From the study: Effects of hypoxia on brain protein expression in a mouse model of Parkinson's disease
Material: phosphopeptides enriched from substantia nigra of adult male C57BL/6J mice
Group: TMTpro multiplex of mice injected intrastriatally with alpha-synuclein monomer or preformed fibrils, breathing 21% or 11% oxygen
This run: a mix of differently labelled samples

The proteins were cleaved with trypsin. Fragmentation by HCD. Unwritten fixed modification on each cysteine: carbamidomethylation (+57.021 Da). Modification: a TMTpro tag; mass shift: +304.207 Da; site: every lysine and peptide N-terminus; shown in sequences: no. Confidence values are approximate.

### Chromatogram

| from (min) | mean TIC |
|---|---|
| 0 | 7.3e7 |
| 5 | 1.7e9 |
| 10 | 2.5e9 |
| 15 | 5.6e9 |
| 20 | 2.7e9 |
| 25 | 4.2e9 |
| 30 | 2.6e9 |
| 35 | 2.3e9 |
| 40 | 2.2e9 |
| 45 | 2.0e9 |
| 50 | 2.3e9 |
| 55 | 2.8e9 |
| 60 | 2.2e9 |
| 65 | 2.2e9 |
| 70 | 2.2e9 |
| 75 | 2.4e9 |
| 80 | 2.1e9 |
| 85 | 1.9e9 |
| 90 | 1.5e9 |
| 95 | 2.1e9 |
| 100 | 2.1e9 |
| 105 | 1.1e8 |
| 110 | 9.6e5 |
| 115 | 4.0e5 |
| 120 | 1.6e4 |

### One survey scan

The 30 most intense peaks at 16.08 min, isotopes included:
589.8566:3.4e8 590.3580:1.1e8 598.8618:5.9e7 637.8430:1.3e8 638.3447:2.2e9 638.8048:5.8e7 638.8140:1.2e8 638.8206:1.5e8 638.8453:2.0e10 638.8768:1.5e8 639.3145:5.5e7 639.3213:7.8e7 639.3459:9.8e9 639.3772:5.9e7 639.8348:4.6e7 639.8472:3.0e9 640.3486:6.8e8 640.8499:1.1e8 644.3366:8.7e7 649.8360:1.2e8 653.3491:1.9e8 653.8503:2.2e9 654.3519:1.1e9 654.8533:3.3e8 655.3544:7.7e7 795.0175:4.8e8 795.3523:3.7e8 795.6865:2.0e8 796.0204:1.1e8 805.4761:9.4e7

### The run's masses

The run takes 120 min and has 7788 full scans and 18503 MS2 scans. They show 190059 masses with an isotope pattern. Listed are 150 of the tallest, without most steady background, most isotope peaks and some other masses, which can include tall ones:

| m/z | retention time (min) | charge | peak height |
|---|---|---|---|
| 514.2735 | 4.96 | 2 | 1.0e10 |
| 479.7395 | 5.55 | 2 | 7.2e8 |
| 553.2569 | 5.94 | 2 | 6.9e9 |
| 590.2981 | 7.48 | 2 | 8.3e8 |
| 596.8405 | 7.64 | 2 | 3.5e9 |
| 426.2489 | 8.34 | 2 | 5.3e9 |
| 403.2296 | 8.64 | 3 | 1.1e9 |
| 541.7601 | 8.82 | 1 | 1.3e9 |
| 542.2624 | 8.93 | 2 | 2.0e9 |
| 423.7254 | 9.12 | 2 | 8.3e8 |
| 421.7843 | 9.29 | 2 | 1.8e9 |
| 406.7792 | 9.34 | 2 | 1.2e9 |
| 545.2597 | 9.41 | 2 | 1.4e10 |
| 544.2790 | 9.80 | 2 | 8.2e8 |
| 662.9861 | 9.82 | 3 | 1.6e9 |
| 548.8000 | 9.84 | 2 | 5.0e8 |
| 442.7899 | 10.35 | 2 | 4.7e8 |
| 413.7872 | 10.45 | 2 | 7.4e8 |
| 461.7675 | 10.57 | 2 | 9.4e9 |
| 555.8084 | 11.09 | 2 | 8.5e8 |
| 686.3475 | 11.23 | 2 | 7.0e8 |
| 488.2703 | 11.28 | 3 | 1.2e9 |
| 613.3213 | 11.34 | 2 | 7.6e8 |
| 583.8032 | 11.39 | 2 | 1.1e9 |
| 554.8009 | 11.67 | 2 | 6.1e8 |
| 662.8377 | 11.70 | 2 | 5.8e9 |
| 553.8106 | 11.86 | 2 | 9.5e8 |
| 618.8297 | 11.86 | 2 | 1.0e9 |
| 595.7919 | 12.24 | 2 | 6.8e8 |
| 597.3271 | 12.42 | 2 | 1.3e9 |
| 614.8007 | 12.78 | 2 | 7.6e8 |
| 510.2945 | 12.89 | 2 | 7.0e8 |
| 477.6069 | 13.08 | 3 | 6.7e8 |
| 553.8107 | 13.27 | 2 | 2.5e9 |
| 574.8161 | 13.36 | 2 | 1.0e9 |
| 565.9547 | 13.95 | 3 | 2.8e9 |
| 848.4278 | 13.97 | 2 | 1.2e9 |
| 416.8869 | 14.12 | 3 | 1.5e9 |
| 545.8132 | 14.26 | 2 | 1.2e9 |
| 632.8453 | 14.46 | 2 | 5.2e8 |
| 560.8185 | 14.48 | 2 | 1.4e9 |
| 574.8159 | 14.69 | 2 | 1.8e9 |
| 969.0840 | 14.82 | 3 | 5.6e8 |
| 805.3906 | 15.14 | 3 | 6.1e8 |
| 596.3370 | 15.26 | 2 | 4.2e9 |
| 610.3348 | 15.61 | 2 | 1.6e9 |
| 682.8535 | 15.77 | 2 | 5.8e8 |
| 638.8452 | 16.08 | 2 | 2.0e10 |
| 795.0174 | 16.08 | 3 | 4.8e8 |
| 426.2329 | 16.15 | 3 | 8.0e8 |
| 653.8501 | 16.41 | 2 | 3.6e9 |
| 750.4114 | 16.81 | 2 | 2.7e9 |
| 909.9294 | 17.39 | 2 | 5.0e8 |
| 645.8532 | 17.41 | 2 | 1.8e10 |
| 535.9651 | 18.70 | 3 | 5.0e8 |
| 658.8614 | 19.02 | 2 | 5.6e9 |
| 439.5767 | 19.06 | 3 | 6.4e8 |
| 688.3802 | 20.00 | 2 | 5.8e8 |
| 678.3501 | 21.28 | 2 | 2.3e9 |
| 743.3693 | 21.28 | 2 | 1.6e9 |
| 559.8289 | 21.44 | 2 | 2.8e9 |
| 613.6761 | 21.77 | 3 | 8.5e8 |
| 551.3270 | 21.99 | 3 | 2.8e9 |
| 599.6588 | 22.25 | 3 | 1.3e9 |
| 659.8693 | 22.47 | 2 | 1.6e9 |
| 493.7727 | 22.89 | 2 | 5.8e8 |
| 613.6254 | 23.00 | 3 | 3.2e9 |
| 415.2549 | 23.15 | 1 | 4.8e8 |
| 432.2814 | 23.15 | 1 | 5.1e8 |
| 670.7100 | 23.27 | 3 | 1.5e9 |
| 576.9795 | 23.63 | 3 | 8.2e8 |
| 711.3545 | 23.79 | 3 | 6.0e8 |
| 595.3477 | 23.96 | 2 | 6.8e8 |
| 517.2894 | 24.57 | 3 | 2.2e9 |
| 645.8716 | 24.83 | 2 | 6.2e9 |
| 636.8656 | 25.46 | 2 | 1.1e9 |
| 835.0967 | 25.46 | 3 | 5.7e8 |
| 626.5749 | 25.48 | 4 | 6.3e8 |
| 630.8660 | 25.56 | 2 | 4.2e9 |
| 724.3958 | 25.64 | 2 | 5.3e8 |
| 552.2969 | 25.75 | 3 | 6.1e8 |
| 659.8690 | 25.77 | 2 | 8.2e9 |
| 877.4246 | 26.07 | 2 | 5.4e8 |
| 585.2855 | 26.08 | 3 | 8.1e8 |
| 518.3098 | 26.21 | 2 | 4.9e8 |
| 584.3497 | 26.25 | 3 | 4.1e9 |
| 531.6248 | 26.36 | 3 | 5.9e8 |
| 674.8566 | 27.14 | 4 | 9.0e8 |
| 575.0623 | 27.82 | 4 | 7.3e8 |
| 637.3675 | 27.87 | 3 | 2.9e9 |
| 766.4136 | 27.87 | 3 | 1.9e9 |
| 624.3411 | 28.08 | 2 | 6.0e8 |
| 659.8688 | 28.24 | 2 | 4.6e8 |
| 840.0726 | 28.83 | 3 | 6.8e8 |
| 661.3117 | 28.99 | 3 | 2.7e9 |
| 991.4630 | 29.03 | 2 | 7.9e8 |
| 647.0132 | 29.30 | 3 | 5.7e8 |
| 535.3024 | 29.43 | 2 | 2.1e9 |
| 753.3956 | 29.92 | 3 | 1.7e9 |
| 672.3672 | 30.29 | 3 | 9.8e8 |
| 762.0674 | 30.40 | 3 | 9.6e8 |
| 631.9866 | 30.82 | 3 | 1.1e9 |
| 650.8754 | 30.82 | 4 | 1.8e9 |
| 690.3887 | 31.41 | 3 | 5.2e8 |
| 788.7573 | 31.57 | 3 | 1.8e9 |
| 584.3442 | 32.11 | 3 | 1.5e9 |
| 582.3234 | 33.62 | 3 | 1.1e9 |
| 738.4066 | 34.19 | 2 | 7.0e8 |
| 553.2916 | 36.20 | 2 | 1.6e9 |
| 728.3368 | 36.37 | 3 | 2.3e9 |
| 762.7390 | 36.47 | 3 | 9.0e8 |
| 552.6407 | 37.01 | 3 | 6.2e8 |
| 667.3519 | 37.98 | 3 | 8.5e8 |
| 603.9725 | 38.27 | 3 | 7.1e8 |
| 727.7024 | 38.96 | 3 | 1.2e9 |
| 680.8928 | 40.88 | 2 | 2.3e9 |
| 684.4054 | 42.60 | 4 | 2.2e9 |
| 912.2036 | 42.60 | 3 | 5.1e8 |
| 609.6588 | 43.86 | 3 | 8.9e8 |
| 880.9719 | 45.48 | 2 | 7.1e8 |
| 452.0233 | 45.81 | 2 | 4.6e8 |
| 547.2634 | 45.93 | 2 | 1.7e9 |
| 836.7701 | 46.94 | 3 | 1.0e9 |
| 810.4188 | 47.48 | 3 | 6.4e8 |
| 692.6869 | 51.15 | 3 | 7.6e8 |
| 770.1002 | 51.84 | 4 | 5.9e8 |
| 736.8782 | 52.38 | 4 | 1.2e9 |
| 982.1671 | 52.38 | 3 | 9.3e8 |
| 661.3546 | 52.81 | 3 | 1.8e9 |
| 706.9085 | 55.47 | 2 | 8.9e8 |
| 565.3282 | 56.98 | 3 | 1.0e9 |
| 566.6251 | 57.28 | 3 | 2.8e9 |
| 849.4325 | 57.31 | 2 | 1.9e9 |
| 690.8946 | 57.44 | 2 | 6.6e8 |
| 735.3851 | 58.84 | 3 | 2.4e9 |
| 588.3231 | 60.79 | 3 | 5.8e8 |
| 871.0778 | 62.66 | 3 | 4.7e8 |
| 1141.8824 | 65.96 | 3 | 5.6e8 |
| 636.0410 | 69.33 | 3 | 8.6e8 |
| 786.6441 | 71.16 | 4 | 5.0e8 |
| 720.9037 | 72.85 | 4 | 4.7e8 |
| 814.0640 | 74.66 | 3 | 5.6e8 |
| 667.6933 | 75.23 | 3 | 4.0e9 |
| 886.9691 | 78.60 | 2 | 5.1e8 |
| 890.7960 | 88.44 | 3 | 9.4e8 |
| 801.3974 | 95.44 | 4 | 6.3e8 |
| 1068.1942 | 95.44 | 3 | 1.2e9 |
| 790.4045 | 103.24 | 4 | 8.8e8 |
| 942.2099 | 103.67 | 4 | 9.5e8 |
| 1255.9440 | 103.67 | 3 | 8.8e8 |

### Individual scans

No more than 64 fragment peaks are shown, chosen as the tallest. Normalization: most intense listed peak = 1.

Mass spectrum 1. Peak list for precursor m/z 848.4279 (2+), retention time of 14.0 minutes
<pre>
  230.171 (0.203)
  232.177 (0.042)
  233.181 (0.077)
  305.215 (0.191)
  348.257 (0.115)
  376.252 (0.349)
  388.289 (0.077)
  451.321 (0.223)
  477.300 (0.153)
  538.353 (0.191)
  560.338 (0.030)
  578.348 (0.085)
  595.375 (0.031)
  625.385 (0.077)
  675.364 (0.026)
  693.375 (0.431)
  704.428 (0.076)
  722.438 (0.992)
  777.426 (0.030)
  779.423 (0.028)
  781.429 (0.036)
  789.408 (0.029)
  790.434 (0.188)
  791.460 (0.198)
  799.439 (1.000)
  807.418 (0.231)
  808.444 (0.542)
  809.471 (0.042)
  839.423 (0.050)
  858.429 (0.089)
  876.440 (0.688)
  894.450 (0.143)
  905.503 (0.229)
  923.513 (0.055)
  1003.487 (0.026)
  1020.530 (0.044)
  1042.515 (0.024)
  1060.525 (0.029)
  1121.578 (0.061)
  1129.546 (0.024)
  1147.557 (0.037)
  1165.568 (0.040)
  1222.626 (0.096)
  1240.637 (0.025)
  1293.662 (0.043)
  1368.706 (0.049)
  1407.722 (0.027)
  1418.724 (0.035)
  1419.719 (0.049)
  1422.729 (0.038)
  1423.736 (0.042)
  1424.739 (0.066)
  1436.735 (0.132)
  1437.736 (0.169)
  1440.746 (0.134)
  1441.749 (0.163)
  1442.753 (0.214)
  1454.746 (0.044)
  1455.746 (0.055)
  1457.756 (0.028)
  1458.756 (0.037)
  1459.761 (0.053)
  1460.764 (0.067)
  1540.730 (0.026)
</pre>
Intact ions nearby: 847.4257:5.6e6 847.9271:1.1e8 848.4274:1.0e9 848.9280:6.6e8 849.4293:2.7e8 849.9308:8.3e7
Top hit: ATTDNS[Phospho]PSSK
Confidence: 0.99
Alternatives: n/a
From: Neuromodulin (Gap43, P06837)
Ions assigned: 305.22 -> tag ion; 348.26 -> a1; 376.25 -> b1; 451.32 -> y1; 477.30 -> b2; 538.35 -> y2; 560.34 -> b3-18; 578.35 -> b3; 625.39 -> y3; 675.36 -> b4-18; 693.38 -> b4; 704.43 -> y4-18; 722.44 -> y4; 779.42 -> a5; 789.41 -> b5-18; 791.46 -> y5-98; 799.44 -> p-98^2; 807.42 -> b5; 839.42 -> p-18^2; 876.44 -> b6-98; 905.50 -> y6-98; 1003.49 -> y6; 1020.53 -> y7-98; 1060.53 -> b8-98; 1121.58 -> y8-98; 1147.56 -> b9-98; 1222.63 -> y9-98

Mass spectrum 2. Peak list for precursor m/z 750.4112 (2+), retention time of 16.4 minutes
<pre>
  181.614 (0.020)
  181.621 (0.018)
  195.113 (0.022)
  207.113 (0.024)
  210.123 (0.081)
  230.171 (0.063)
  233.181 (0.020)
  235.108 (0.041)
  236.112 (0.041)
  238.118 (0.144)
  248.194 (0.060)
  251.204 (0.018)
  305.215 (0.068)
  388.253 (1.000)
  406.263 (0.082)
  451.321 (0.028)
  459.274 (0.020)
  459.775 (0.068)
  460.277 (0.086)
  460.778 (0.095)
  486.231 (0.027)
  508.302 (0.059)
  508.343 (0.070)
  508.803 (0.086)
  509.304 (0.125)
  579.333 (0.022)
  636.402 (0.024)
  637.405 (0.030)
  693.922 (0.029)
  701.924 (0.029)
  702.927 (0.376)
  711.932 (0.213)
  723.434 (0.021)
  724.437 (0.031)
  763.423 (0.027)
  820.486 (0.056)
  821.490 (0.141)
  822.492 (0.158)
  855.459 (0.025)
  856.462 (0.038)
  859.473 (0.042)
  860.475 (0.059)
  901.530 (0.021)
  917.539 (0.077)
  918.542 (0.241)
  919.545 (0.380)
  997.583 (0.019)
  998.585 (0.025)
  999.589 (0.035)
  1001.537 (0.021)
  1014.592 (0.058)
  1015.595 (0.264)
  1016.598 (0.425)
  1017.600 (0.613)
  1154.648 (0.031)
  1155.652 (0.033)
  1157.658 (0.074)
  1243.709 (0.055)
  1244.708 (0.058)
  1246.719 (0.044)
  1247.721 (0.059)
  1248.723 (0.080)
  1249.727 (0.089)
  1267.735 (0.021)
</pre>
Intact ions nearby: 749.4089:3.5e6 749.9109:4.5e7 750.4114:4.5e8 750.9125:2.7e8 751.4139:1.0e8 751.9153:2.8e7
Top hit: T[Phospho]PPPSQGK
Confidence: 0.90
Alternatives: n/a
From: Isoform 4 of Myelin basic protein (Mbp, P04370-4) (or a close relative)
Ions assigned: 305.22 -> tag ion; 451.32 -> y1; 459.27 -> y6^2; 486.23 -> b1; 508.34 -> y2; 636.40 -> y3; 723.43 -> y4; 820.49 -> y5; 917.54 -> y6; 1014.59 -> y7

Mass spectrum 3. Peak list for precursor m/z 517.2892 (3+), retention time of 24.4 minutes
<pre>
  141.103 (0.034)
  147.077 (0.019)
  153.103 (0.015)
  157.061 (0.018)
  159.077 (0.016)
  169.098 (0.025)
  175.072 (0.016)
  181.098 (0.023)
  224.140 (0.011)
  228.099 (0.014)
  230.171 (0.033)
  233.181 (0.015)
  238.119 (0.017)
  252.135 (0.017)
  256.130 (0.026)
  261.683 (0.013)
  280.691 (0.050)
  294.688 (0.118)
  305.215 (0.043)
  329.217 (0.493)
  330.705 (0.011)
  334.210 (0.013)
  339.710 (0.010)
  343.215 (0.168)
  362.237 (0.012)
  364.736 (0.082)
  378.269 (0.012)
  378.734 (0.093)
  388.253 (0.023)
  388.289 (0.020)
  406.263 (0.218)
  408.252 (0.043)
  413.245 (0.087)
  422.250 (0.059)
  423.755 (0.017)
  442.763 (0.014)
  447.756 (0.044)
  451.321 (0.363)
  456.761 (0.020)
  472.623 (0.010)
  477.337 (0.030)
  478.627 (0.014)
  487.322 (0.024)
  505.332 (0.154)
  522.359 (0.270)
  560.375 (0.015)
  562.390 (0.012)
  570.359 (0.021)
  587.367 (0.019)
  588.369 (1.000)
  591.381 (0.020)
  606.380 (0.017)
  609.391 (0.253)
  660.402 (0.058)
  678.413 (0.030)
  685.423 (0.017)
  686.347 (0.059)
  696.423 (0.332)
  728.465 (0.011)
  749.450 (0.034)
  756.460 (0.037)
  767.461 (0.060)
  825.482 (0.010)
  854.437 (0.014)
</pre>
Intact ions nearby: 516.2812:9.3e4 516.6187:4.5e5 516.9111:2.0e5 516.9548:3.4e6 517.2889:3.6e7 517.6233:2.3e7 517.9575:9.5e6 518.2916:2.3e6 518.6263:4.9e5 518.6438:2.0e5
Top hit: TVT[Phospho]PASSAK
Confidence: 0.99
Alternatives: n/a
From: Dihydropyrimidinase-related protein 2 (Dpysl2, O08553)
Ions assigned: 141.10 -> int(PA-28); 147.08 -> int(SS-28); 157.06 -> int(SS-18); 159.08 -> int(AS); 169.10 -> int(PA); 175.07 -> int(SS); 238.12 -> int(PAS-18); 256.13 -> int(PAS); 261.68 -> y2^2; 305.22 -> tag ion; 339.71 -> y4-18^2; 378.27 -> a1; 406.26 -> b1; 423.76 -> y6-18^2; 451.32 -> y1; 477.34 -> a2; 487.32 -> b2-18; 505.33 -> b2; 522.36 -> y2; 588.37 -> b3-98; 591.38 -> y3-18; 609.39 -> y3; 678.41 -> y4-18; 685.42 -> b4-98; 686.35 -> b3; 696.42 -> y4; 749.45 -> y5-18; 756.46 -> b5-98; 767.46 -> y5; 854.44 -> b5

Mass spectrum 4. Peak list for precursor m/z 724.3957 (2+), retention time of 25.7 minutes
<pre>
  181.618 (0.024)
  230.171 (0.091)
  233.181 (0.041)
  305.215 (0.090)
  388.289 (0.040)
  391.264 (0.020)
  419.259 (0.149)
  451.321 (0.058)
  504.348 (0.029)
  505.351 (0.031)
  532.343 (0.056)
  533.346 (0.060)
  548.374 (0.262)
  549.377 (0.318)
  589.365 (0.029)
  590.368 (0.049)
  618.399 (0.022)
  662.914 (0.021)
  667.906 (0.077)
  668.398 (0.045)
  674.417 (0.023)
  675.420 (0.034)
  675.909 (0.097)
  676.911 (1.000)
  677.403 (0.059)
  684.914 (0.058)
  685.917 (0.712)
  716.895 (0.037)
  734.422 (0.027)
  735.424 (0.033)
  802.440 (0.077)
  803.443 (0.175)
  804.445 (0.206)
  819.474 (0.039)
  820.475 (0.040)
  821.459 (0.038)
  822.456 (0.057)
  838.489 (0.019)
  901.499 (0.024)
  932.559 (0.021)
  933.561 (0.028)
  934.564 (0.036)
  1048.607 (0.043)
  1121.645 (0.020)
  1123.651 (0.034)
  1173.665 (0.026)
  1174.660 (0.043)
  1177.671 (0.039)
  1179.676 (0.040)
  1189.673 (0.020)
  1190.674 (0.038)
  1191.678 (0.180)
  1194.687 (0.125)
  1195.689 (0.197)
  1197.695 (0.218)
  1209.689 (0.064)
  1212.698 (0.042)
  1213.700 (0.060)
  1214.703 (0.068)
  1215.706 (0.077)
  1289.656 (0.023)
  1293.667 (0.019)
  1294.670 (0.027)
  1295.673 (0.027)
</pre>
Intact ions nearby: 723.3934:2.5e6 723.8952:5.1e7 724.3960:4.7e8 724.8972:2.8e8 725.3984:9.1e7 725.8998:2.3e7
Top hit: NLGSGS[Phospho]PK
Confidence: 0.60
Alternatives: NLGS[Phospho]GSPK (prob. 0.20)
Same sequence; the site is what is uncertain.
From: Dihydropyrimidinase-related protein 2 (Dpysl2, A0AAQ4VMY7), if the peptide is right
Ions assigned (top candidate): 305.22 -> tag ion; 391.26 -> a1; 419.26 -> b1; 451.32 -> y1; 504.35 -> a2; 532.34 -> b2; 548.37 -> y2; 589.37 -> b3; 674.42 -> y4-98; 802.44 -> b6-98

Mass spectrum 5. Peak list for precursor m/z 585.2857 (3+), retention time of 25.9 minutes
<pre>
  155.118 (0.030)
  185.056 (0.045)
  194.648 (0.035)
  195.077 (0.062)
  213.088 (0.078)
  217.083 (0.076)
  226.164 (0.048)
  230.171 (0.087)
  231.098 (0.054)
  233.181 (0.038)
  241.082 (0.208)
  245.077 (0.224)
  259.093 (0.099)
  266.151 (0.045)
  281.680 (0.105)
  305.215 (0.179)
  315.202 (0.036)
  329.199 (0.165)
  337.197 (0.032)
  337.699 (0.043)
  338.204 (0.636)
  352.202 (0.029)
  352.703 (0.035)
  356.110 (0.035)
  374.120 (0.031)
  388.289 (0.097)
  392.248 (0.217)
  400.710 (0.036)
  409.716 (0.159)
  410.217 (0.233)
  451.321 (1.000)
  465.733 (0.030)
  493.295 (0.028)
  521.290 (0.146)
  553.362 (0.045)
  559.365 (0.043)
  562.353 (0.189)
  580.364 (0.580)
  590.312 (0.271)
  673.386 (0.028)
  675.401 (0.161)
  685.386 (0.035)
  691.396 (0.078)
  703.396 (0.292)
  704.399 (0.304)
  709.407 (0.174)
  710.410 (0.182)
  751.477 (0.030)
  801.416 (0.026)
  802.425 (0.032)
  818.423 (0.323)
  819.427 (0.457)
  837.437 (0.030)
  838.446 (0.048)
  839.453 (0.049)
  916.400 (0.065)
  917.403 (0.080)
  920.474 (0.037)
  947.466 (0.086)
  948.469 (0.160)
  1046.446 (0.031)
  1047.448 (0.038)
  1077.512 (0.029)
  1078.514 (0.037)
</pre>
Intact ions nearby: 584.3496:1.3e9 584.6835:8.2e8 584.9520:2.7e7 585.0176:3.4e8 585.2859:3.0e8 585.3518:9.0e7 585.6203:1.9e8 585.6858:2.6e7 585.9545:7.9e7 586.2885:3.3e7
Top hit: SES[Phospho]LDEEEK
Confidence: 0.99
Alternatives: n/a
From: cAMP-regulated phosphoprotein 21 (Arpp21, Q9DCB4)
Ions assigned: 217.08 -> int(DE-28); 226.16 -> y1^2; 231.10 -> int(EE-28); 241.08 -> int(EE-18); 245.08 -> int(DE); 259.09 -> int(EE); 281.68 -> y2-18^2; 305.22 -> tag ion; 356.11 -> int(DEE-18); 374.12 -> int(DEE); 392.25 -> b1; 451.32 -> y1; 493.30 -> a2; 521.29 -> b2; 562.35 -> y2-18; 580.36 -> y2; 590.31 -> b3-98; 691.40 -> y3-18; 703.40 -> b4-98; 709.41 -> y3; 818.42 -> b5-98; 838.45 -> y4; 839.45 -> y4+i; 916.40 -> b5; 947.47 -> b6-98

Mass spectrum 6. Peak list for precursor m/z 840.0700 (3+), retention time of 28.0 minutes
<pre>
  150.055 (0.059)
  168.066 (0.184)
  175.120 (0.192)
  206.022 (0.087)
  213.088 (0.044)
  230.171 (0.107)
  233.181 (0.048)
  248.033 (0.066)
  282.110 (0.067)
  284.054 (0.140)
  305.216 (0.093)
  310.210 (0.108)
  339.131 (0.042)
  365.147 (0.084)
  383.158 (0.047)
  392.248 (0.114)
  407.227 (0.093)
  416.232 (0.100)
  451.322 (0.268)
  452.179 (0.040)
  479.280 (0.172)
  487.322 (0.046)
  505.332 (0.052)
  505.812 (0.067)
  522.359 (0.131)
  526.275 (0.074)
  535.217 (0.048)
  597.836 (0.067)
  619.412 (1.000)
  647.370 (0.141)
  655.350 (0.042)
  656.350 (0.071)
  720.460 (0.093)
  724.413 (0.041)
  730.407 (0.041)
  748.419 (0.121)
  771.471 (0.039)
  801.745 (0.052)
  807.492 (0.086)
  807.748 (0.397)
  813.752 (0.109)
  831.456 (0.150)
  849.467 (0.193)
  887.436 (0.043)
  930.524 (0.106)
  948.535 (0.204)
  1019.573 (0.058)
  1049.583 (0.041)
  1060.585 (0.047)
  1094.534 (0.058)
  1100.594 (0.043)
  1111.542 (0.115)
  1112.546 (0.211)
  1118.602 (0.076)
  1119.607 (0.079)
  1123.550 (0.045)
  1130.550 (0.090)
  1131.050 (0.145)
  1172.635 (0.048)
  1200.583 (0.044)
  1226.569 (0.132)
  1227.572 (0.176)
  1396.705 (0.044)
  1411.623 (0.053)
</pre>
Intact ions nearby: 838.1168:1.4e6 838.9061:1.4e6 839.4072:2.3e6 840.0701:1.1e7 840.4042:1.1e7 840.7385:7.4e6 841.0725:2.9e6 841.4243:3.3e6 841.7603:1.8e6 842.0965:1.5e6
Top hit: SAKDS[Phospho]DDEEEVVHVDR
Confidence: 0.90
Alternatives: n/a
From: Syntaxin-1B (Stx1b, P61264)
Ions assigned: 175.12 -> y1; 305.22 -> tag ion; 392.25 -> b1; 505.81 -> b4^2; 526.28 -> y4; 597.84 -> b6-98^2; 655.35 -> b7-98^2; 724.41 -> y6; 1111.54 -> y9; 1226.57 -> y10; 1227.57 -> y10+i

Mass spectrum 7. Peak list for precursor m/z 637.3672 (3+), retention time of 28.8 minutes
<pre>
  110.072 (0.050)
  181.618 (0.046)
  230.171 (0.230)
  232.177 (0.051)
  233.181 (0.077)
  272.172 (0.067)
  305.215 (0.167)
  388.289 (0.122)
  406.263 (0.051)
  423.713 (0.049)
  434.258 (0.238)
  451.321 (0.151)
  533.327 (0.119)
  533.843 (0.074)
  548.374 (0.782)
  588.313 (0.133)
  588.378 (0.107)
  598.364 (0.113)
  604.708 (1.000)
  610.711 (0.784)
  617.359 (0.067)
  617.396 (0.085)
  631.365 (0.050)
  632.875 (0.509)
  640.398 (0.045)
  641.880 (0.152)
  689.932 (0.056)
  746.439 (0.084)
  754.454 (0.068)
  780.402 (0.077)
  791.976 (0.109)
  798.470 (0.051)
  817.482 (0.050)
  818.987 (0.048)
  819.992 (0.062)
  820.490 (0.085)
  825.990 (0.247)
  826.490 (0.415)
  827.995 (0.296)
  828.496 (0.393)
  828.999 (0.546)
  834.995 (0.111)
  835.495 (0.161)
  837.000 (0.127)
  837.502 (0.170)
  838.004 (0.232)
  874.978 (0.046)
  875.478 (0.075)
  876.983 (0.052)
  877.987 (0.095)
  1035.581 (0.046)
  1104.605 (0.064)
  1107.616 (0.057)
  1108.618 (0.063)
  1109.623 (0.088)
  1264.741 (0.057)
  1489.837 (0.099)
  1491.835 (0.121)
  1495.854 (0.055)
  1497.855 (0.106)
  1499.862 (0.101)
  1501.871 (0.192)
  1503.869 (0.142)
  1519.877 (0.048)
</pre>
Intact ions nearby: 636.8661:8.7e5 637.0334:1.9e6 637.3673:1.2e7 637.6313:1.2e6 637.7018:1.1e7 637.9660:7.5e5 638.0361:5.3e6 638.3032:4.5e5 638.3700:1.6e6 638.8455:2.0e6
Top hit: EVTKES[Phospho]PK
Confidence: 0.99
Alternatives: n/a
From: Neurofilament medium polypeptide (Nefm, P08553)
Ions assigned: 305.22 -> tag ion; 406.26 -> a1; 434.26 -> b1; 451.32 -> y1; 533.33 -> b2; 533.84 -> b4^2; 548.37 -> y2; 598.36 -> b5^2; 604.71 -> p-98^3; 617.40 -> y3-98; 631.37 -> p-18^3; 632.88 -> b6-98^2; 640.40 -> y6-98^2; 689.93 -> y7-98^2; 746.44 -> y4-98; 1264.74 -> b6-98

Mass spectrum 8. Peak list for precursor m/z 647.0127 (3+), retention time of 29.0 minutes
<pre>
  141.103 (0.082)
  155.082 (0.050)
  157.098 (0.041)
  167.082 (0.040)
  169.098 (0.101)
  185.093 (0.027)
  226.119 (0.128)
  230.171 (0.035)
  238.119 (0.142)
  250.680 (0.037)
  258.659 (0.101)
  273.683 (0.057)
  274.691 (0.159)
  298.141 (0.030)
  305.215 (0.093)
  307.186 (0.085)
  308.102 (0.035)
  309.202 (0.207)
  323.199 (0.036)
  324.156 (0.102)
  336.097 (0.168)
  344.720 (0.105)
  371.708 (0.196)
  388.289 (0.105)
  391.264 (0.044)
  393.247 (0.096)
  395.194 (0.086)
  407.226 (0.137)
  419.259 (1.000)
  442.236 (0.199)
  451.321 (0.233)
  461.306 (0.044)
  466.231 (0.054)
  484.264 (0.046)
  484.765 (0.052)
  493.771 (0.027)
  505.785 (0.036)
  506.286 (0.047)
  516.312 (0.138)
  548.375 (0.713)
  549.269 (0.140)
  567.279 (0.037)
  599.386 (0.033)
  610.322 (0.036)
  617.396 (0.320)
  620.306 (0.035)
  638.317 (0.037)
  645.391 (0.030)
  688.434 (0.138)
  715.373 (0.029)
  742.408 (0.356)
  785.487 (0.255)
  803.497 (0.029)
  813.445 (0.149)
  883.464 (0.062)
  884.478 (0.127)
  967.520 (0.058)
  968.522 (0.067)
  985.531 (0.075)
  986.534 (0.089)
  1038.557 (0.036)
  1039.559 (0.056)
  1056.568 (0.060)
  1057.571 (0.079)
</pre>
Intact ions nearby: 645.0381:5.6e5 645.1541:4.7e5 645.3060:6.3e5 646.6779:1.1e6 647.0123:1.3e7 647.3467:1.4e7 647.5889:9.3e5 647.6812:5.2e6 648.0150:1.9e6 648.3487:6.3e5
Top hit: NPPEAATAPAS[Phospho]PK
Confidence: 0.99
Alternatives: n/a
From: Neural cell adhesion molecule 1 (Ncam1, P13595)
Ions assigned: 141.10 -> int(AP-28); 169.10 -> int(AP); 274.69 -> y2^2; 298.14 -> int(PEA); 305.22 -> tag ion; 309.20 -> y3-98^2; 324.16 -> int(PPE); 336.10 -> int(PAS[Phospho]); 344.72 -> y4-98^2; 391.26 -> a1; 393.25 -> y5-98^2; 395.19 -> int(PPEA); 419.26 -> b1; 442.24 -> y5^2; 451.32 -> y1; 466.23 -> int(PPEAA); 516.31 -> b2; 548.38 -> y2; 567.28 -> int(PPEAAT); 617.40 -> y3-98; 688.43 -> y4-98; 715.37 -> y3; 742.41 -> b4; 785.49 -> y5-98; 813.45 -> b5; 883.46 -> y5; 884.48 -> b6; 967.52 -> b7-18; 968.52 -> b7-18+i; 985.53 -> b7; 986.53 -> b7+i; 1038.56 -> b8-18; 1056.57 -> b8; 1057.57 -> b8+i

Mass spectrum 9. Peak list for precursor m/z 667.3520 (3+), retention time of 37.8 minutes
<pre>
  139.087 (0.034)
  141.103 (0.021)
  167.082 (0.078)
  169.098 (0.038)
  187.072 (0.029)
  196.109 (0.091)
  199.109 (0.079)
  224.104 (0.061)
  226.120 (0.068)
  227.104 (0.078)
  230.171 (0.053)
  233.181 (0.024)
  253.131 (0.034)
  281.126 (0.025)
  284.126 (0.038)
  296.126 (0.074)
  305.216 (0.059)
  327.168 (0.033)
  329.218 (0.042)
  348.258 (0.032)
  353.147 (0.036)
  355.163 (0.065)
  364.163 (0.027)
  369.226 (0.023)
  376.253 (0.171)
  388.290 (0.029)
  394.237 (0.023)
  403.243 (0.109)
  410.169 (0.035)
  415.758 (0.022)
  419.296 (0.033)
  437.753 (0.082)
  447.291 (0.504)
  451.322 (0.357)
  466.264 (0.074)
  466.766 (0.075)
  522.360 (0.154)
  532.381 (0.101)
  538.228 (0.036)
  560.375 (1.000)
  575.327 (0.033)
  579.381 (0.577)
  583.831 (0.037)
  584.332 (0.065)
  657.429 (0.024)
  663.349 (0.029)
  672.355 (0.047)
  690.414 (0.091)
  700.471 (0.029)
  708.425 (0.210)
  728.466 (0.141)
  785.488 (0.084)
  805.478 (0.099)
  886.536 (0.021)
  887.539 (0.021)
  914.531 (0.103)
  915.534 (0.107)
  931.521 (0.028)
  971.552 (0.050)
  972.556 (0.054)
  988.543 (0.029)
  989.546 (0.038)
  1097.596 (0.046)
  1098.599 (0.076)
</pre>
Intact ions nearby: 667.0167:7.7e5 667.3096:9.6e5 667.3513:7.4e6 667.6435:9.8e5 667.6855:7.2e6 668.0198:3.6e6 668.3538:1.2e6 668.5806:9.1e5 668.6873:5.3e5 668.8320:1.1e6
Top hit: AALPAGEGGS[Phospho]PEGAK
Confidence: 0.99
Alternatives: n/a
From: Amphiphysin (Amph, Q7TQF7)
Ions assigned: 141.10 -> int(PA-28); 169.10 -> int(PA); 187.07 -> int(GE); 199.11 -> int(PE-28); 226.12 -> int(PAG); 227.10 -> int(PE); 284.13 -> int(PEG); 305.22 -> tag ion; 348.26 -> a1; 355.16 -> int(PAGE); 376.25 -> b1; 394.24 -> y5-18^2; 403.24 -> y5^2; 419.30 -> a2; 437.75 -> y6-98^2; 447.29 -> b2; 451.32 -> y1; 466.26 -> y7-98^2; 466.77 -> y7-98^2+i; 522.36 -> y2; 532.38 -> a3; 560.38 -> b3; 579.38 -> y3; 657.43 -> b4; 690.41 -> y4-18; 700.47 -> a5; 708.43 -> y4; 728.47 -> b5; 785.49 -> b6; 805.48 -> y5; 886.54 -> a7; 887.54 -> a7+i; 914.53 -> b7; 915.53 -> b7+i; 931.52 -> y7-98; 971.55 -> b8; 972.56 -> b8+i; 988.54 -> y8-98; 1097.60 -> b10-98

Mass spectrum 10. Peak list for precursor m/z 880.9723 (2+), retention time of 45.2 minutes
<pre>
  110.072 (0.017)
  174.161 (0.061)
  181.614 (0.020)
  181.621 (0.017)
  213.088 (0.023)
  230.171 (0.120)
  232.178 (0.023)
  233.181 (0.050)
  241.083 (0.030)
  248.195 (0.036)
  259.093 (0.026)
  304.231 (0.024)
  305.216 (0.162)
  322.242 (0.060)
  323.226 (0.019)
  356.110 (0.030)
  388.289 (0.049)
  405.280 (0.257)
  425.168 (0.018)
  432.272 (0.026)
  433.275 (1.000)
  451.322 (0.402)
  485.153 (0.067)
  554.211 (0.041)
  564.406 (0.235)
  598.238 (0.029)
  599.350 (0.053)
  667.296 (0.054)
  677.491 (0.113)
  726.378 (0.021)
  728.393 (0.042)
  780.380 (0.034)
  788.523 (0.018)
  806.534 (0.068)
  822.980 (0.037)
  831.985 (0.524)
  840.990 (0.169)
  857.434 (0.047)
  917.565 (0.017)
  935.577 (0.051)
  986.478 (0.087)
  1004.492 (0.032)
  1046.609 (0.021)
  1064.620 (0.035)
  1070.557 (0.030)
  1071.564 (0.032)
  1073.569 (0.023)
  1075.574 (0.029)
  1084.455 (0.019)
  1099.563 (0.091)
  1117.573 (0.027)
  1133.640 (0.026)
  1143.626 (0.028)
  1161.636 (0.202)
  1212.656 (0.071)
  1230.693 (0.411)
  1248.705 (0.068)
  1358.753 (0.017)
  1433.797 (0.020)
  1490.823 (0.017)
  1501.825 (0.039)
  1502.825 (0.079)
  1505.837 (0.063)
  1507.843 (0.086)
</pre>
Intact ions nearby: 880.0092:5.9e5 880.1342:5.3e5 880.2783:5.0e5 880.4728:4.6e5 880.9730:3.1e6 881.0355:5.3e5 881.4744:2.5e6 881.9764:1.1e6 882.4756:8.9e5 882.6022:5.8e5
Top hit: QPS[Phospho]EEEIIK
Confidence: 0.99
Alternatives: n/a
From: Astrocytic phosphoprotein PEA-15 (Pea15, Q62048)
Ions assigned: 241.08 -> int(EE-18); 259.09 -> int(EE); 305.22 -> tag ion; 405.28 -> a1; 433.28 -> b1; 451.32 -> y1; 564.41 -> y2; 599.35 -> b3-98; 677.49 -> y3; 728.39 -> b4-98; 788.52 -> y4-18; 806.53 -> y4; 831.99 -> p-98^2; 857.43 -> b5-98; 917.57 -> y5-18; 935.58 -> y5; 986.48 -> b6-98; 1046.61 -> y6-18; 1064.62 -> y6; 1084.46 -> b6; 1099.56 -> b7-98; 1133.64 -> y7-98; 1212.66 -> b8-98; 1230.69 -> y8-98

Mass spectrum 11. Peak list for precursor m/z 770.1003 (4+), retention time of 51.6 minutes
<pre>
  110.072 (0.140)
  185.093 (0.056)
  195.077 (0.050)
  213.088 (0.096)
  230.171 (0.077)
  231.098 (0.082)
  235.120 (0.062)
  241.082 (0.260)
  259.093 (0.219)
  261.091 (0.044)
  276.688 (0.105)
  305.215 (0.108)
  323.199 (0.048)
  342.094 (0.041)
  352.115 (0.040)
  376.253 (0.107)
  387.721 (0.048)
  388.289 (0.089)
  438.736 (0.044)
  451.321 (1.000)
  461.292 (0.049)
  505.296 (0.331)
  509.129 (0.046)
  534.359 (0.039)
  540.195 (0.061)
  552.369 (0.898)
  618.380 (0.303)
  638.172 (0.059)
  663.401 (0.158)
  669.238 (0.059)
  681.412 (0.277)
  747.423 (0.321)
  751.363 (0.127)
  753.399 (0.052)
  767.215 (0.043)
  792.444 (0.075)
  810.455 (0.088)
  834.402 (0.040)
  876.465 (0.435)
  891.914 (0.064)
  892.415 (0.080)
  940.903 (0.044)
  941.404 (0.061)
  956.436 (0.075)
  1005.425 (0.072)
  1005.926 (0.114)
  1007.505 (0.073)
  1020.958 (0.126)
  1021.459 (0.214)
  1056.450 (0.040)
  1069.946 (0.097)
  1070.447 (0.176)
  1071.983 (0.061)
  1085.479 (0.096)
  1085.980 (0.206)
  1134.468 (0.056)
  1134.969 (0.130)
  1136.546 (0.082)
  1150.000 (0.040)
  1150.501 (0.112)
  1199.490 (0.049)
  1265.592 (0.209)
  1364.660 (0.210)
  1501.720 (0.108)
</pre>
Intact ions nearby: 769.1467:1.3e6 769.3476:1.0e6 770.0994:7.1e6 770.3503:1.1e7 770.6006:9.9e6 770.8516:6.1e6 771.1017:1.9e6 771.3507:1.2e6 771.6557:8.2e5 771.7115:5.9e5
Top hit: AELEEMEEVHPS[Phospho]DEEEEETK
Confidence: 0.99
Alternatives: n/a
From: Microtubule-associated protein 1A (Map1a, Q9QYR6)
Ions assigned: 110.07 -> immonium H; 213.09 -> int(ET-18); 231.10 -> int(ET); 235.12 -> int(HP); 241.08 -> int(EE-18); 259.09 -> int(EE); 261.09 -> int(EM); 276.69 -> y2^2; 305.22 -> tag ion; 376.25 -> b1; 451.32 -> y1; 505.30 -> b2; 509.13 -> int(PS[Phospho]DE); 534.36 -> y2-18; 552.37 -> y2; 618.38 -> b3; 638.17 -> int(PS[Phospho]DEE); 663.40 -> y3-18; 681.41 -> y3; 747.42 -> b4; 751.36 -> b10^2; 767.22 -> int(PS[Phospho]DEEE); 792.44 -> y4-18; 810.46 -> y4; 834.40 -> b12-98^2; 876.47 -> b5; 891.91 -> b13-98^2; 892.42 -> b13-98^2+i; 940.90 -> b13^2; 941.40 -> b13^2+i; 956.44 -> b14-98^2; 1005.43 -> b14^2; 1005.93 -> b14^2+i; 1007.51 -> b6; 1020.96 -> b15-98^2; 1021.46 -> b15-98^2+i; 1069.95 -> b15^2; 1070.45 -> b15^2+i; 1085.48 -> b16-98^2; 1085.98 -> b16-98^2+i; 1134.47 -> b16^2; 1134.97 -> b16^2+i; 1136.55 -> b7; 1150.00 -> b17-98^2; 1265.59 -> b8; 1364.66 -> b9; 1501.72 -> b10

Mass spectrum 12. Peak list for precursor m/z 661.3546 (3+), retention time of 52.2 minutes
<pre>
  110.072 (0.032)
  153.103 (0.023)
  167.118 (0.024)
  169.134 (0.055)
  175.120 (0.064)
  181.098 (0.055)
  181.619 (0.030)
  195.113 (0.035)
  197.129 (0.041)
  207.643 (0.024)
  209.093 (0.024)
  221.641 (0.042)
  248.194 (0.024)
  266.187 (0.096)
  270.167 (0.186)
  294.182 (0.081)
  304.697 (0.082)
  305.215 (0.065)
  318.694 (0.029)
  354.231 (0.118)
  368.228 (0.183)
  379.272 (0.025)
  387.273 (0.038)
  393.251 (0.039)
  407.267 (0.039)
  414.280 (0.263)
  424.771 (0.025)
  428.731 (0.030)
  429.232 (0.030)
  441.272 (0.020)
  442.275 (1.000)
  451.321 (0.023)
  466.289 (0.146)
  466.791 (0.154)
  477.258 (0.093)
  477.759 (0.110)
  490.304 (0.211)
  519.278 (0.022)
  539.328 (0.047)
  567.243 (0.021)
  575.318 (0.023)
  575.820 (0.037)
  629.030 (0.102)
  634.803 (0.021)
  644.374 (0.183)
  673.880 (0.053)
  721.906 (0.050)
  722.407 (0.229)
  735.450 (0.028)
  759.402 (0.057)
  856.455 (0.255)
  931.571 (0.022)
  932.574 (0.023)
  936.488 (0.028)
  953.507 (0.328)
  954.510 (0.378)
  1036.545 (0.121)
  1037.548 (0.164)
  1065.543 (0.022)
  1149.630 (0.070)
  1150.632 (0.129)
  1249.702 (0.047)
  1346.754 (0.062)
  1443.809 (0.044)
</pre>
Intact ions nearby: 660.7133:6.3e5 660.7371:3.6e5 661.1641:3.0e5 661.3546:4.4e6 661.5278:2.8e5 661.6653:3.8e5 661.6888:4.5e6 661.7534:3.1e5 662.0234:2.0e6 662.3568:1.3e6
Top hit: HPPVLT[Phospho]PPDQEVIR
Confidence: 0.99
Alternatives: n/a
From: Isoform Beta-II of Protein kinase C beta type (Prkcb, P68404-2)
Ions assigned: 110.07 -> immonium H; 167.12 -> int(PP-28); 169.13 -> int(PV-28); 175.12 -> y1; 195.11 -> int(PP); 197.13 -> int(PV); 221.64 -> b1^2; 270.17 -> b2^2; 294.18 -> int(PPV); 305.22 -> tag ion; 318.69 -> b3^2; 368.23 -> b4^2; 387.27 -> y3; 407.27 -> int(PPVL); 414.28 -> a1; 424.77 -> b5^2; 428.73 -> y7^2; 429.23 -> y7^2+i; 442.28 -> b1; 466.29 -> b6-98^2; 466.79 -> b6-98^2+i; 477.26 -> y8^2; 477.76 -> y8^2+i; 539.33 -> b2; 567.24 -> int(PPDQE); 575.32 -> y10-98^2; 644.37 -> y5; 721.91 -> y13-98^2; 735.45 -> b4; 759.40 -> y6; 856.46 -> y7; 931.57 -> b6-98; 932.57 -> b6-98+i; 936.49 -> y8-17; 953.51 -> y8; 954.51 -> y8+i; 1036.55 -> y9-98; 1149.63 -> y10-98

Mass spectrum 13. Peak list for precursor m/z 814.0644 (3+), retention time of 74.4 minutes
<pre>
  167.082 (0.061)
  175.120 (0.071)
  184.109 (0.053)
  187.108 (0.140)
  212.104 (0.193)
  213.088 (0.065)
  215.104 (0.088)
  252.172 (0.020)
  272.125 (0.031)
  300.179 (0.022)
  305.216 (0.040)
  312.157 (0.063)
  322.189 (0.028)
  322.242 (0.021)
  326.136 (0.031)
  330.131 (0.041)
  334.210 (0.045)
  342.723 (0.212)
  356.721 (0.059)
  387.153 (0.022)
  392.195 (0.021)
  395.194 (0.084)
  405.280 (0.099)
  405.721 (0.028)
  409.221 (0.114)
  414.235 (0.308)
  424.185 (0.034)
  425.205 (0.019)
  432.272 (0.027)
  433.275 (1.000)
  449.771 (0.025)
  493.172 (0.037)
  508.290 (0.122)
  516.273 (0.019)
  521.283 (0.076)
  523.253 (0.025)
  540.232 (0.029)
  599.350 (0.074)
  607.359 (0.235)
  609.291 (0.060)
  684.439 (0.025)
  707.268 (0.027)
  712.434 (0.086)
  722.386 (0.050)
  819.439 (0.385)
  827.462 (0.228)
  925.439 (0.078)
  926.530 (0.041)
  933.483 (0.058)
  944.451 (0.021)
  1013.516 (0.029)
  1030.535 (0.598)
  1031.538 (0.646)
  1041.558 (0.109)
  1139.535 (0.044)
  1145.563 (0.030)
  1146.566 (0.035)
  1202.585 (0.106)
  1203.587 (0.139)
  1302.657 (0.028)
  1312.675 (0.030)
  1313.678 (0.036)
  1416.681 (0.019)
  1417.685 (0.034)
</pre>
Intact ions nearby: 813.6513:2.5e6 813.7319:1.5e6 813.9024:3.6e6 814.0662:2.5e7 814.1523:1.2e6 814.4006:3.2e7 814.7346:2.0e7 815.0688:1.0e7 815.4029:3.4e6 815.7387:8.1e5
Top hit: QPS[Phospho]LDVDVGDPNPDVVSFR
Confidence: 0.99
Alternatives: n/a
From: Dual specificity calcium/calmodulin-dependent 3',5'-cyclic nucleotide phosphodiesterase 1B (Pde1b, Q01065)
Ions assigned: 175.12 -> y1; 184.11 -> int(PN-28); 187.11 -> int(VS); 212.10 -> int(PN); 213.09 -> int(DP); 215.10 -> int(DV); 272.13 -> int(DVG); 305.22 -> tag ion; 312.16 -> int(PDV); 322.19 -> y2; 330.13 -> int(DVD); 387.15 -> int(DVGD); 392.20 -> y3-17; 405.28 -> a1; 409.22 -> y3; 424.19 -> int(DPNP); 433.28 -> b1; 493.17 -> int(PS[Phospho]LD); 508.29 -> y4; 523.25 -> int(PNPDV); 599.35 -> b3-98; 607.36 -> y5; 707.27 -> int(PS[Phospho]LDVD); 712.43 -> b4-98; 722.39 -> y6; 819.44 -> y7; 827.46 -> b5-98; 925.44 -> b5; 926.53 -> b6-98; 933.48 -> y8; 1013.52 -> y9-17; 1030.54 -> y9; 1031.54 -> y9+i; 1041.56 -> b7-98; 1139.54 -> b7; 1145.56 -> y10; 1146.57 -> y10+i; 1202.59 -> y11; 1203.59 -> y11+i; 1312.68 -> b10-98; 1313.68 -> b10-98+i; 1416.68 -> y13

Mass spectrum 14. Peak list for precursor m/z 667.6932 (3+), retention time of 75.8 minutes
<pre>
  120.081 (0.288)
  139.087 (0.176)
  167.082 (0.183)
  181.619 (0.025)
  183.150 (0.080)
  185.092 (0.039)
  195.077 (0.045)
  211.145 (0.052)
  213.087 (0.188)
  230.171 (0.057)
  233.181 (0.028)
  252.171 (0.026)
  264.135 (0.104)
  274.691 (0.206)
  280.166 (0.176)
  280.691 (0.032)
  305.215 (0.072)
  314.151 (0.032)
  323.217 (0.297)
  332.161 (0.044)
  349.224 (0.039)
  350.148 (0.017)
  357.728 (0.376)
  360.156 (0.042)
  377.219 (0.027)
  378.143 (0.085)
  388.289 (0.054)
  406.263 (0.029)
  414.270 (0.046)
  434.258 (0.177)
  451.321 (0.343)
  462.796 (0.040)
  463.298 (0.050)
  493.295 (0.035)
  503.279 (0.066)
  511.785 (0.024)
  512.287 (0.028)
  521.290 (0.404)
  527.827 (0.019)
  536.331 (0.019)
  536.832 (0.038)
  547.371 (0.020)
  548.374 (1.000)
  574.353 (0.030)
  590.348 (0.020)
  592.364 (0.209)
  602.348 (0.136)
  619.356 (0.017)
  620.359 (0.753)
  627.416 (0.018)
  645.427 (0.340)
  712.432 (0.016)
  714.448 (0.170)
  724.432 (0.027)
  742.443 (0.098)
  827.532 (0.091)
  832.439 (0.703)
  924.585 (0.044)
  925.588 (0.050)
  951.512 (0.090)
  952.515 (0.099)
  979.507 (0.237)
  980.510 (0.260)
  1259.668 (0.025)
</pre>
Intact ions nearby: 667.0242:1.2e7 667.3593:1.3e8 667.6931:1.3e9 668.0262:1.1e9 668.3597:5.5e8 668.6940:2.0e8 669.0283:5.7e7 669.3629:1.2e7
Top hit: ESVPDFPLS[Phospho]PPK
Confidence: 0.99
Alternatives: n/a
From: Stathmin (Stmn1, P54227)
Ions assigned: 120.08 -> immonium F; 183.15 -> int(PL-28); 185.09 -> int(PD-28); 211.15 -> int(PL); 213.09 -> int(PD); 274.69 -> y2^2; 305.22 -> tag ion; 323.22 -> y3^2; 357.73 -> y4-98^2; 360.16 -> int(PDF); 378.14 -> int(PLS[Phospho]); 406.26 -> a1; 414.27 -> y5-98^2; 434.26 -> b1; 451.32 -> y1; 462.80 -> y6-98^2; 493.30 -> a2; 503.28 -> b2-18; 511.79 -> y6^2; 512.29 -> y6^2+i; 521.29 -> b2; 536.33 -> y7-98^2; 548.37 -> y2; 592.36 -> a3; 602.35 -> b3-18; 620.36 -> b3; 627.42 -> y3-18; 645.43 -> y3; 714.45 -> y4-98; 827.53 -> y5-98; 832.44 -> b5; 924.59 -> y6-98; 925.59 -> y6-98+i; 951.51 -> a6; 952.52 -> a6+i; 979.51 -> b6; 980.51 -> b6+i

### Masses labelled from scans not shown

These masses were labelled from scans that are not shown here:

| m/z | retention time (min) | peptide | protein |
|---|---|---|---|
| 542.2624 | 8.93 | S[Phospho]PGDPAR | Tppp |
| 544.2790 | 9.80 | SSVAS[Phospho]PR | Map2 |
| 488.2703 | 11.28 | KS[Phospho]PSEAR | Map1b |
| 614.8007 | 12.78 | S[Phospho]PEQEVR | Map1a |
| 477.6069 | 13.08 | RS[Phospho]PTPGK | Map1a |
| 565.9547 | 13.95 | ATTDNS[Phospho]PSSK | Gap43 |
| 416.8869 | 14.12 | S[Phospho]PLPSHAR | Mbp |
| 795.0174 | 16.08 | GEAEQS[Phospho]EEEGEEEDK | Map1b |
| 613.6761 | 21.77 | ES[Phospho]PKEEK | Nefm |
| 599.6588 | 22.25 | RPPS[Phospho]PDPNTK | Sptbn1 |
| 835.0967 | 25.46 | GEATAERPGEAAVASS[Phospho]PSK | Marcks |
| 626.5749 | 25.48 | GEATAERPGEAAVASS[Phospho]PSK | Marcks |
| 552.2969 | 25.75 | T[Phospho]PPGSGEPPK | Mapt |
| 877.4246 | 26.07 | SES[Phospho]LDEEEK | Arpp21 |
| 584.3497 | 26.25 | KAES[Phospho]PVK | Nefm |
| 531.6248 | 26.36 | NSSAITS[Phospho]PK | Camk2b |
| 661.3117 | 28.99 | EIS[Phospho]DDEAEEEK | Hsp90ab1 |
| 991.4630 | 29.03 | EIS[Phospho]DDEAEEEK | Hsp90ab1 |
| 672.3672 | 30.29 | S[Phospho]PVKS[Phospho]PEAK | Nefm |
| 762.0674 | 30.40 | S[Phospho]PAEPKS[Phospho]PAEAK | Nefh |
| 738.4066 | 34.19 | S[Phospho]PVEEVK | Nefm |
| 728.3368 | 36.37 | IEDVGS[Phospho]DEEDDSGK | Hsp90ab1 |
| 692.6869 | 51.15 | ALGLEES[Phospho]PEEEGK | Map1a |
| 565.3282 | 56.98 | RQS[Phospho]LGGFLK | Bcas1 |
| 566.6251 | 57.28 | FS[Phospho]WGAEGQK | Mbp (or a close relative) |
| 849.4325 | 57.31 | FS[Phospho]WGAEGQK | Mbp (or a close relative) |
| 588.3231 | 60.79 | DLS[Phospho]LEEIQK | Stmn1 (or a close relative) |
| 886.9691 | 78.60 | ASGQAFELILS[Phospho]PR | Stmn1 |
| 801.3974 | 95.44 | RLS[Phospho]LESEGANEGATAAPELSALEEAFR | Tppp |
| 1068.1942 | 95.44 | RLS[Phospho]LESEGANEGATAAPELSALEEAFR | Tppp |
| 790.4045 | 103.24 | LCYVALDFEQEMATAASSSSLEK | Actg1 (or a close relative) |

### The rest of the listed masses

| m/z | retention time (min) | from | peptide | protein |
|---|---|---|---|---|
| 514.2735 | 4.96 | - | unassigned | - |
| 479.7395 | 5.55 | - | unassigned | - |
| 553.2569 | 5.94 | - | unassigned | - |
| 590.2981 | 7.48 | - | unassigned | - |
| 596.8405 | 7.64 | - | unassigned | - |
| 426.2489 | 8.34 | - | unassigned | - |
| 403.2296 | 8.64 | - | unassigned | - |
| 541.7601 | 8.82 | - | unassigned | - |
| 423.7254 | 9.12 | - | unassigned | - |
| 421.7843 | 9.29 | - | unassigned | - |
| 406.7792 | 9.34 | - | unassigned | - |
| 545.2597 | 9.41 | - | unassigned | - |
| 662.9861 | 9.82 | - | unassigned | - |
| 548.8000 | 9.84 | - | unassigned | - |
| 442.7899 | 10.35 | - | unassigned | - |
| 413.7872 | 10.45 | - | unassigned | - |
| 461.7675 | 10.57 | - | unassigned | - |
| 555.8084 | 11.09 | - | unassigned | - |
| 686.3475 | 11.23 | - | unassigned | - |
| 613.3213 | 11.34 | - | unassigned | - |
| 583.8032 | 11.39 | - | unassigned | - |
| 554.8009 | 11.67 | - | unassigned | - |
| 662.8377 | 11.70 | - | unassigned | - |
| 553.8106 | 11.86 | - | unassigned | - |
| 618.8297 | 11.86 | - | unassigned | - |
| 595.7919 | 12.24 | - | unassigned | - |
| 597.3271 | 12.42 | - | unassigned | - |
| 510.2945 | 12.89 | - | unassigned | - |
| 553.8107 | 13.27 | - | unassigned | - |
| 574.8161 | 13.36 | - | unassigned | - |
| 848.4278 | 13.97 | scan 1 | ATTDNS[Phospho]PSSK | Gap43 |
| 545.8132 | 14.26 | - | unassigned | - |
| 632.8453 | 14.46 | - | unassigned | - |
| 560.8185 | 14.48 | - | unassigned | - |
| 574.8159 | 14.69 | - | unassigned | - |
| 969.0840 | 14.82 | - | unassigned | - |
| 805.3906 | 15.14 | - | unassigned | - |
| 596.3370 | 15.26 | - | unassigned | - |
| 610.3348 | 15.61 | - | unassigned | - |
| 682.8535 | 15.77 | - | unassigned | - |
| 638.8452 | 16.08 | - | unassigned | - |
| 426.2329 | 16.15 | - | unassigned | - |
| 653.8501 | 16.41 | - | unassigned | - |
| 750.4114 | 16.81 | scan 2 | T[Phospho]PPPSQGK | Mbp (or a close relative) |
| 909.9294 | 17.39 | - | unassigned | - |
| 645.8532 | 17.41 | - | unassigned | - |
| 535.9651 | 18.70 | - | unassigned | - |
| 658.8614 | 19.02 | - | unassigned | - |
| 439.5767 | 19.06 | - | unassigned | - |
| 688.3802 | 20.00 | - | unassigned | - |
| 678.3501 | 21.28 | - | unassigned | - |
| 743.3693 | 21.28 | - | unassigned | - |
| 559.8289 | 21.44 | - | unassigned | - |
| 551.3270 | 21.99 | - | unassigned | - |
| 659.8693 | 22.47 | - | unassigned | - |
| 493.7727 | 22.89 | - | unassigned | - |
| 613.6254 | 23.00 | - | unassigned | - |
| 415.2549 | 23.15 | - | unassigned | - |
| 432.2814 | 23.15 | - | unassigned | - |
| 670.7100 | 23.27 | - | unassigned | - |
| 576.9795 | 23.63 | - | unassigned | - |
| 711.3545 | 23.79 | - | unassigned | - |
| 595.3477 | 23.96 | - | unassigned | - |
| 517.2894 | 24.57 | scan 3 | TVT[Phospho]PASSAK | Dpysl2 |
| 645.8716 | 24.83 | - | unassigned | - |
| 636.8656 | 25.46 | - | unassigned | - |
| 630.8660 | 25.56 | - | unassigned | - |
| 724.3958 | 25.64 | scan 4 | NLGSGS[Phospho]PK (uncertain) | Dpysl2, if the peptide is right |
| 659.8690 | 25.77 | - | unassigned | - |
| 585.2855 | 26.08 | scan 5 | SES[Phospho]LDEEEK | Arpp21 |
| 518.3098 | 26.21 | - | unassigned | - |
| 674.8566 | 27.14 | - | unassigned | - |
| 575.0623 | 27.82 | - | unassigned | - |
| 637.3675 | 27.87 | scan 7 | EVTKES[Phospho]PK | Nefm |
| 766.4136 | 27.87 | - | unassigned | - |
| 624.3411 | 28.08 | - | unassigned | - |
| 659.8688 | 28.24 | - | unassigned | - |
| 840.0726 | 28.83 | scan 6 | SAKDS[Phospho]DDEEEVVHVDR | Stx1b |
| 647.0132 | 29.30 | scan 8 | NPPEAATAPAS[Phospho]PK | Ncam1 |
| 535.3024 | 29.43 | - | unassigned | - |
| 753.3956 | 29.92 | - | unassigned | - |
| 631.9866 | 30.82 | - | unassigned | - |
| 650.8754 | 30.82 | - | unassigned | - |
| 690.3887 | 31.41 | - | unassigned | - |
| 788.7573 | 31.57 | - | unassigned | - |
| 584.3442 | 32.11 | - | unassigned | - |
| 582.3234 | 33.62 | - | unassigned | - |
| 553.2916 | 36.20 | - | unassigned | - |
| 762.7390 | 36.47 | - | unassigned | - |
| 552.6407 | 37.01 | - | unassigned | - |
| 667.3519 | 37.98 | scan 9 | AALPAGEGGS[Phospho]PEGAK | Amph |
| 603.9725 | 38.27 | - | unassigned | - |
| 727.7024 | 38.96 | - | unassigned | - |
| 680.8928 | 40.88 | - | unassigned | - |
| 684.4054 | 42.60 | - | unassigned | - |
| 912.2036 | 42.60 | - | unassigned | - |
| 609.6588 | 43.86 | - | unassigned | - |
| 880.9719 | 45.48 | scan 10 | QPS[Phospho]EEEIIK | Pea15 |
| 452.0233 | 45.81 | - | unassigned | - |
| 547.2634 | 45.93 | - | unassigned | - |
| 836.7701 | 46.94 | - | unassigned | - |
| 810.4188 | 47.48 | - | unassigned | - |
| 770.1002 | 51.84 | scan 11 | AELEEMEEVHPS[Phospho]DEEEEETK | Map1a |
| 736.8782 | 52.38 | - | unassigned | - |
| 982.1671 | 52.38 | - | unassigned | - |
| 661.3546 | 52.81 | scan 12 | HPPVLT[Phospho]PPDQEVIR | Prkcb |
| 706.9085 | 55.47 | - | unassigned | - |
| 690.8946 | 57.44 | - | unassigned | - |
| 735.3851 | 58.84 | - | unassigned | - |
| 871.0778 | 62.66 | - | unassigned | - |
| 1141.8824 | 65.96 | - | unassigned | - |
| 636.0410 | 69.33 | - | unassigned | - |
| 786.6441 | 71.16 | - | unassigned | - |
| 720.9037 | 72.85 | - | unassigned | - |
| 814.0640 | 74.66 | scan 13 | QPS[Phospho]LDVDVGDPNPDVVSFR | Pde1b |
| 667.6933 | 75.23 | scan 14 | ESVPDFPLS[Phospho]PPK | Stmn1 |
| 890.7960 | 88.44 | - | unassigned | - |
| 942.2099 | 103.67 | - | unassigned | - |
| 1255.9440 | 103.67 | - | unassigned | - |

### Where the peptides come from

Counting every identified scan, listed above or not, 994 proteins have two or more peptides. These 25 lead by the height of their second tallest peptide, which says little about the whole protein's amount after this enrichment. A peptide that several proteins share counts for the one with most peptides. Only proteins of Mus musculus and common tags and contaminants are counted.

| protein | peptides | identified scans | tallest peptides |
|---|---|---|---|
| Neurofilament medium polypeptide (Nefm, P08553) | 42 | 89 | 4.1e9 2.9e9 9.8e8 |
| Isoform 4 of Myelin basic protein (Mbp, P04370-4) | 21 | 95 | 2.8e9 2.7e9 1.5e9 |
| Tubulin polymerization-promoting protein (Tppp, Q7TQD2) | 5 | 22 | 2.0e9 1.2e9 2.5e8 |
| Heat shock protein HSP 90-beta (Hsp90ab1, P11499) | 4 | 11 | 2.3e9 7.9e8 9.4e6 |
| Microtubule-associated protein 1A (Map1a, Q9QYR6) | 49 | 119 | 7.6e8 7.6e8 6.7e8 |
| Dihydropyrimidinase-related protein 2 (Dpysl2, O08553) | 21 | 44 | 2.2e9 7.1e8 1.7e8 |
| Stathmin (Stmn1, P54227) | 8 | 35 | 4.0e9 5.8e8 5.1e8 |
| Microtubule-associated protein 1B (Map1b, P14873) | 56 | 192 | 1.2e9 4.8e8 3.5e8 |
| Heat shock protein HSP 90-alpha (Hsp90aa1, P07901) | 8 | 14 | 1.2e9 4.1e8 2.0e7 |
| Microtubule-associated protein 2 (Map2, P20357) | 34 | 83 | 8.2e8 4.0e8 2.3e8 |
| Neurofilament heavy polypeptide (Nefh, P19246) | 24 | 40 | 9.6e8 3.7e8 3.5e8 |
| Protein phosphatase 1 regulatory subunit 1B (Ppp1r1b, Q60829) | 10 | 26 | 4.6e8 2.5e8 2.3e8 |
| Myelin-associated oligodendrocyte basic protein (Mobp, Q9D2P8) | 5 | 10 | 2.7e8 2.1e8 0 |
| Microtubule-associated protein 6 (Map6, Q7TSJ2) | 10 | 25 | 3.4e8 1.8e8 1.3e8 |
| Reticulon-4 (Rtn4, Q99P72) | 21 | 43 | 1.6e8 1.5e8 7.1e7 |
| Ankyrin-2 (Ank2, Q8C8R3) | 51 | 88 | 1.7e8 1.4e8 9.5e7 |
| Syntaxin-1B (Stx1b, P61264) | 12 | 40 | 6.8e8 1.4e8 1.3e8 |
| Neurofilament light polypeptide (Nefl, P08551) | 20 | 28 | 4.5e8 1.3e8 1.3e8 |
| TOM1-like protein 2 (Tom1l2, Q5SRX1) | 2 | 9 | 1.4e8 1.3e8 |
| Breast carcinoma-amplified sequence 1 homolog (Bcas1, Q80YN3) | 7 | 10 | 1.0e9 1.2e8 6.7e7 |
| Alpha-adducin (Add1, Q9QYC0) | 11 | 25 | 1.4e8 1.1e8 1.0e8 |
| Unconventional myosin-Va (Myo5a, Q99104) | 5 | 13 | 1.3e8 1.1e8 1.1e7 |
| Microtubule-associated protein tau (Mapt, P10637) | 18 | 46 | 6.1e8 1.0e8 8.3e7 |
| SH3-containing GRB2-like protein 3-interacting protein 1 (Sgip1, Q8VD37) | 15 | 24 | 2.0e8 1.0e8 8.7e7 |
| Alpha-enolase (Eno1, P17182) | 17 | 26 | 1.5e8 9.8e7 2.0e7 |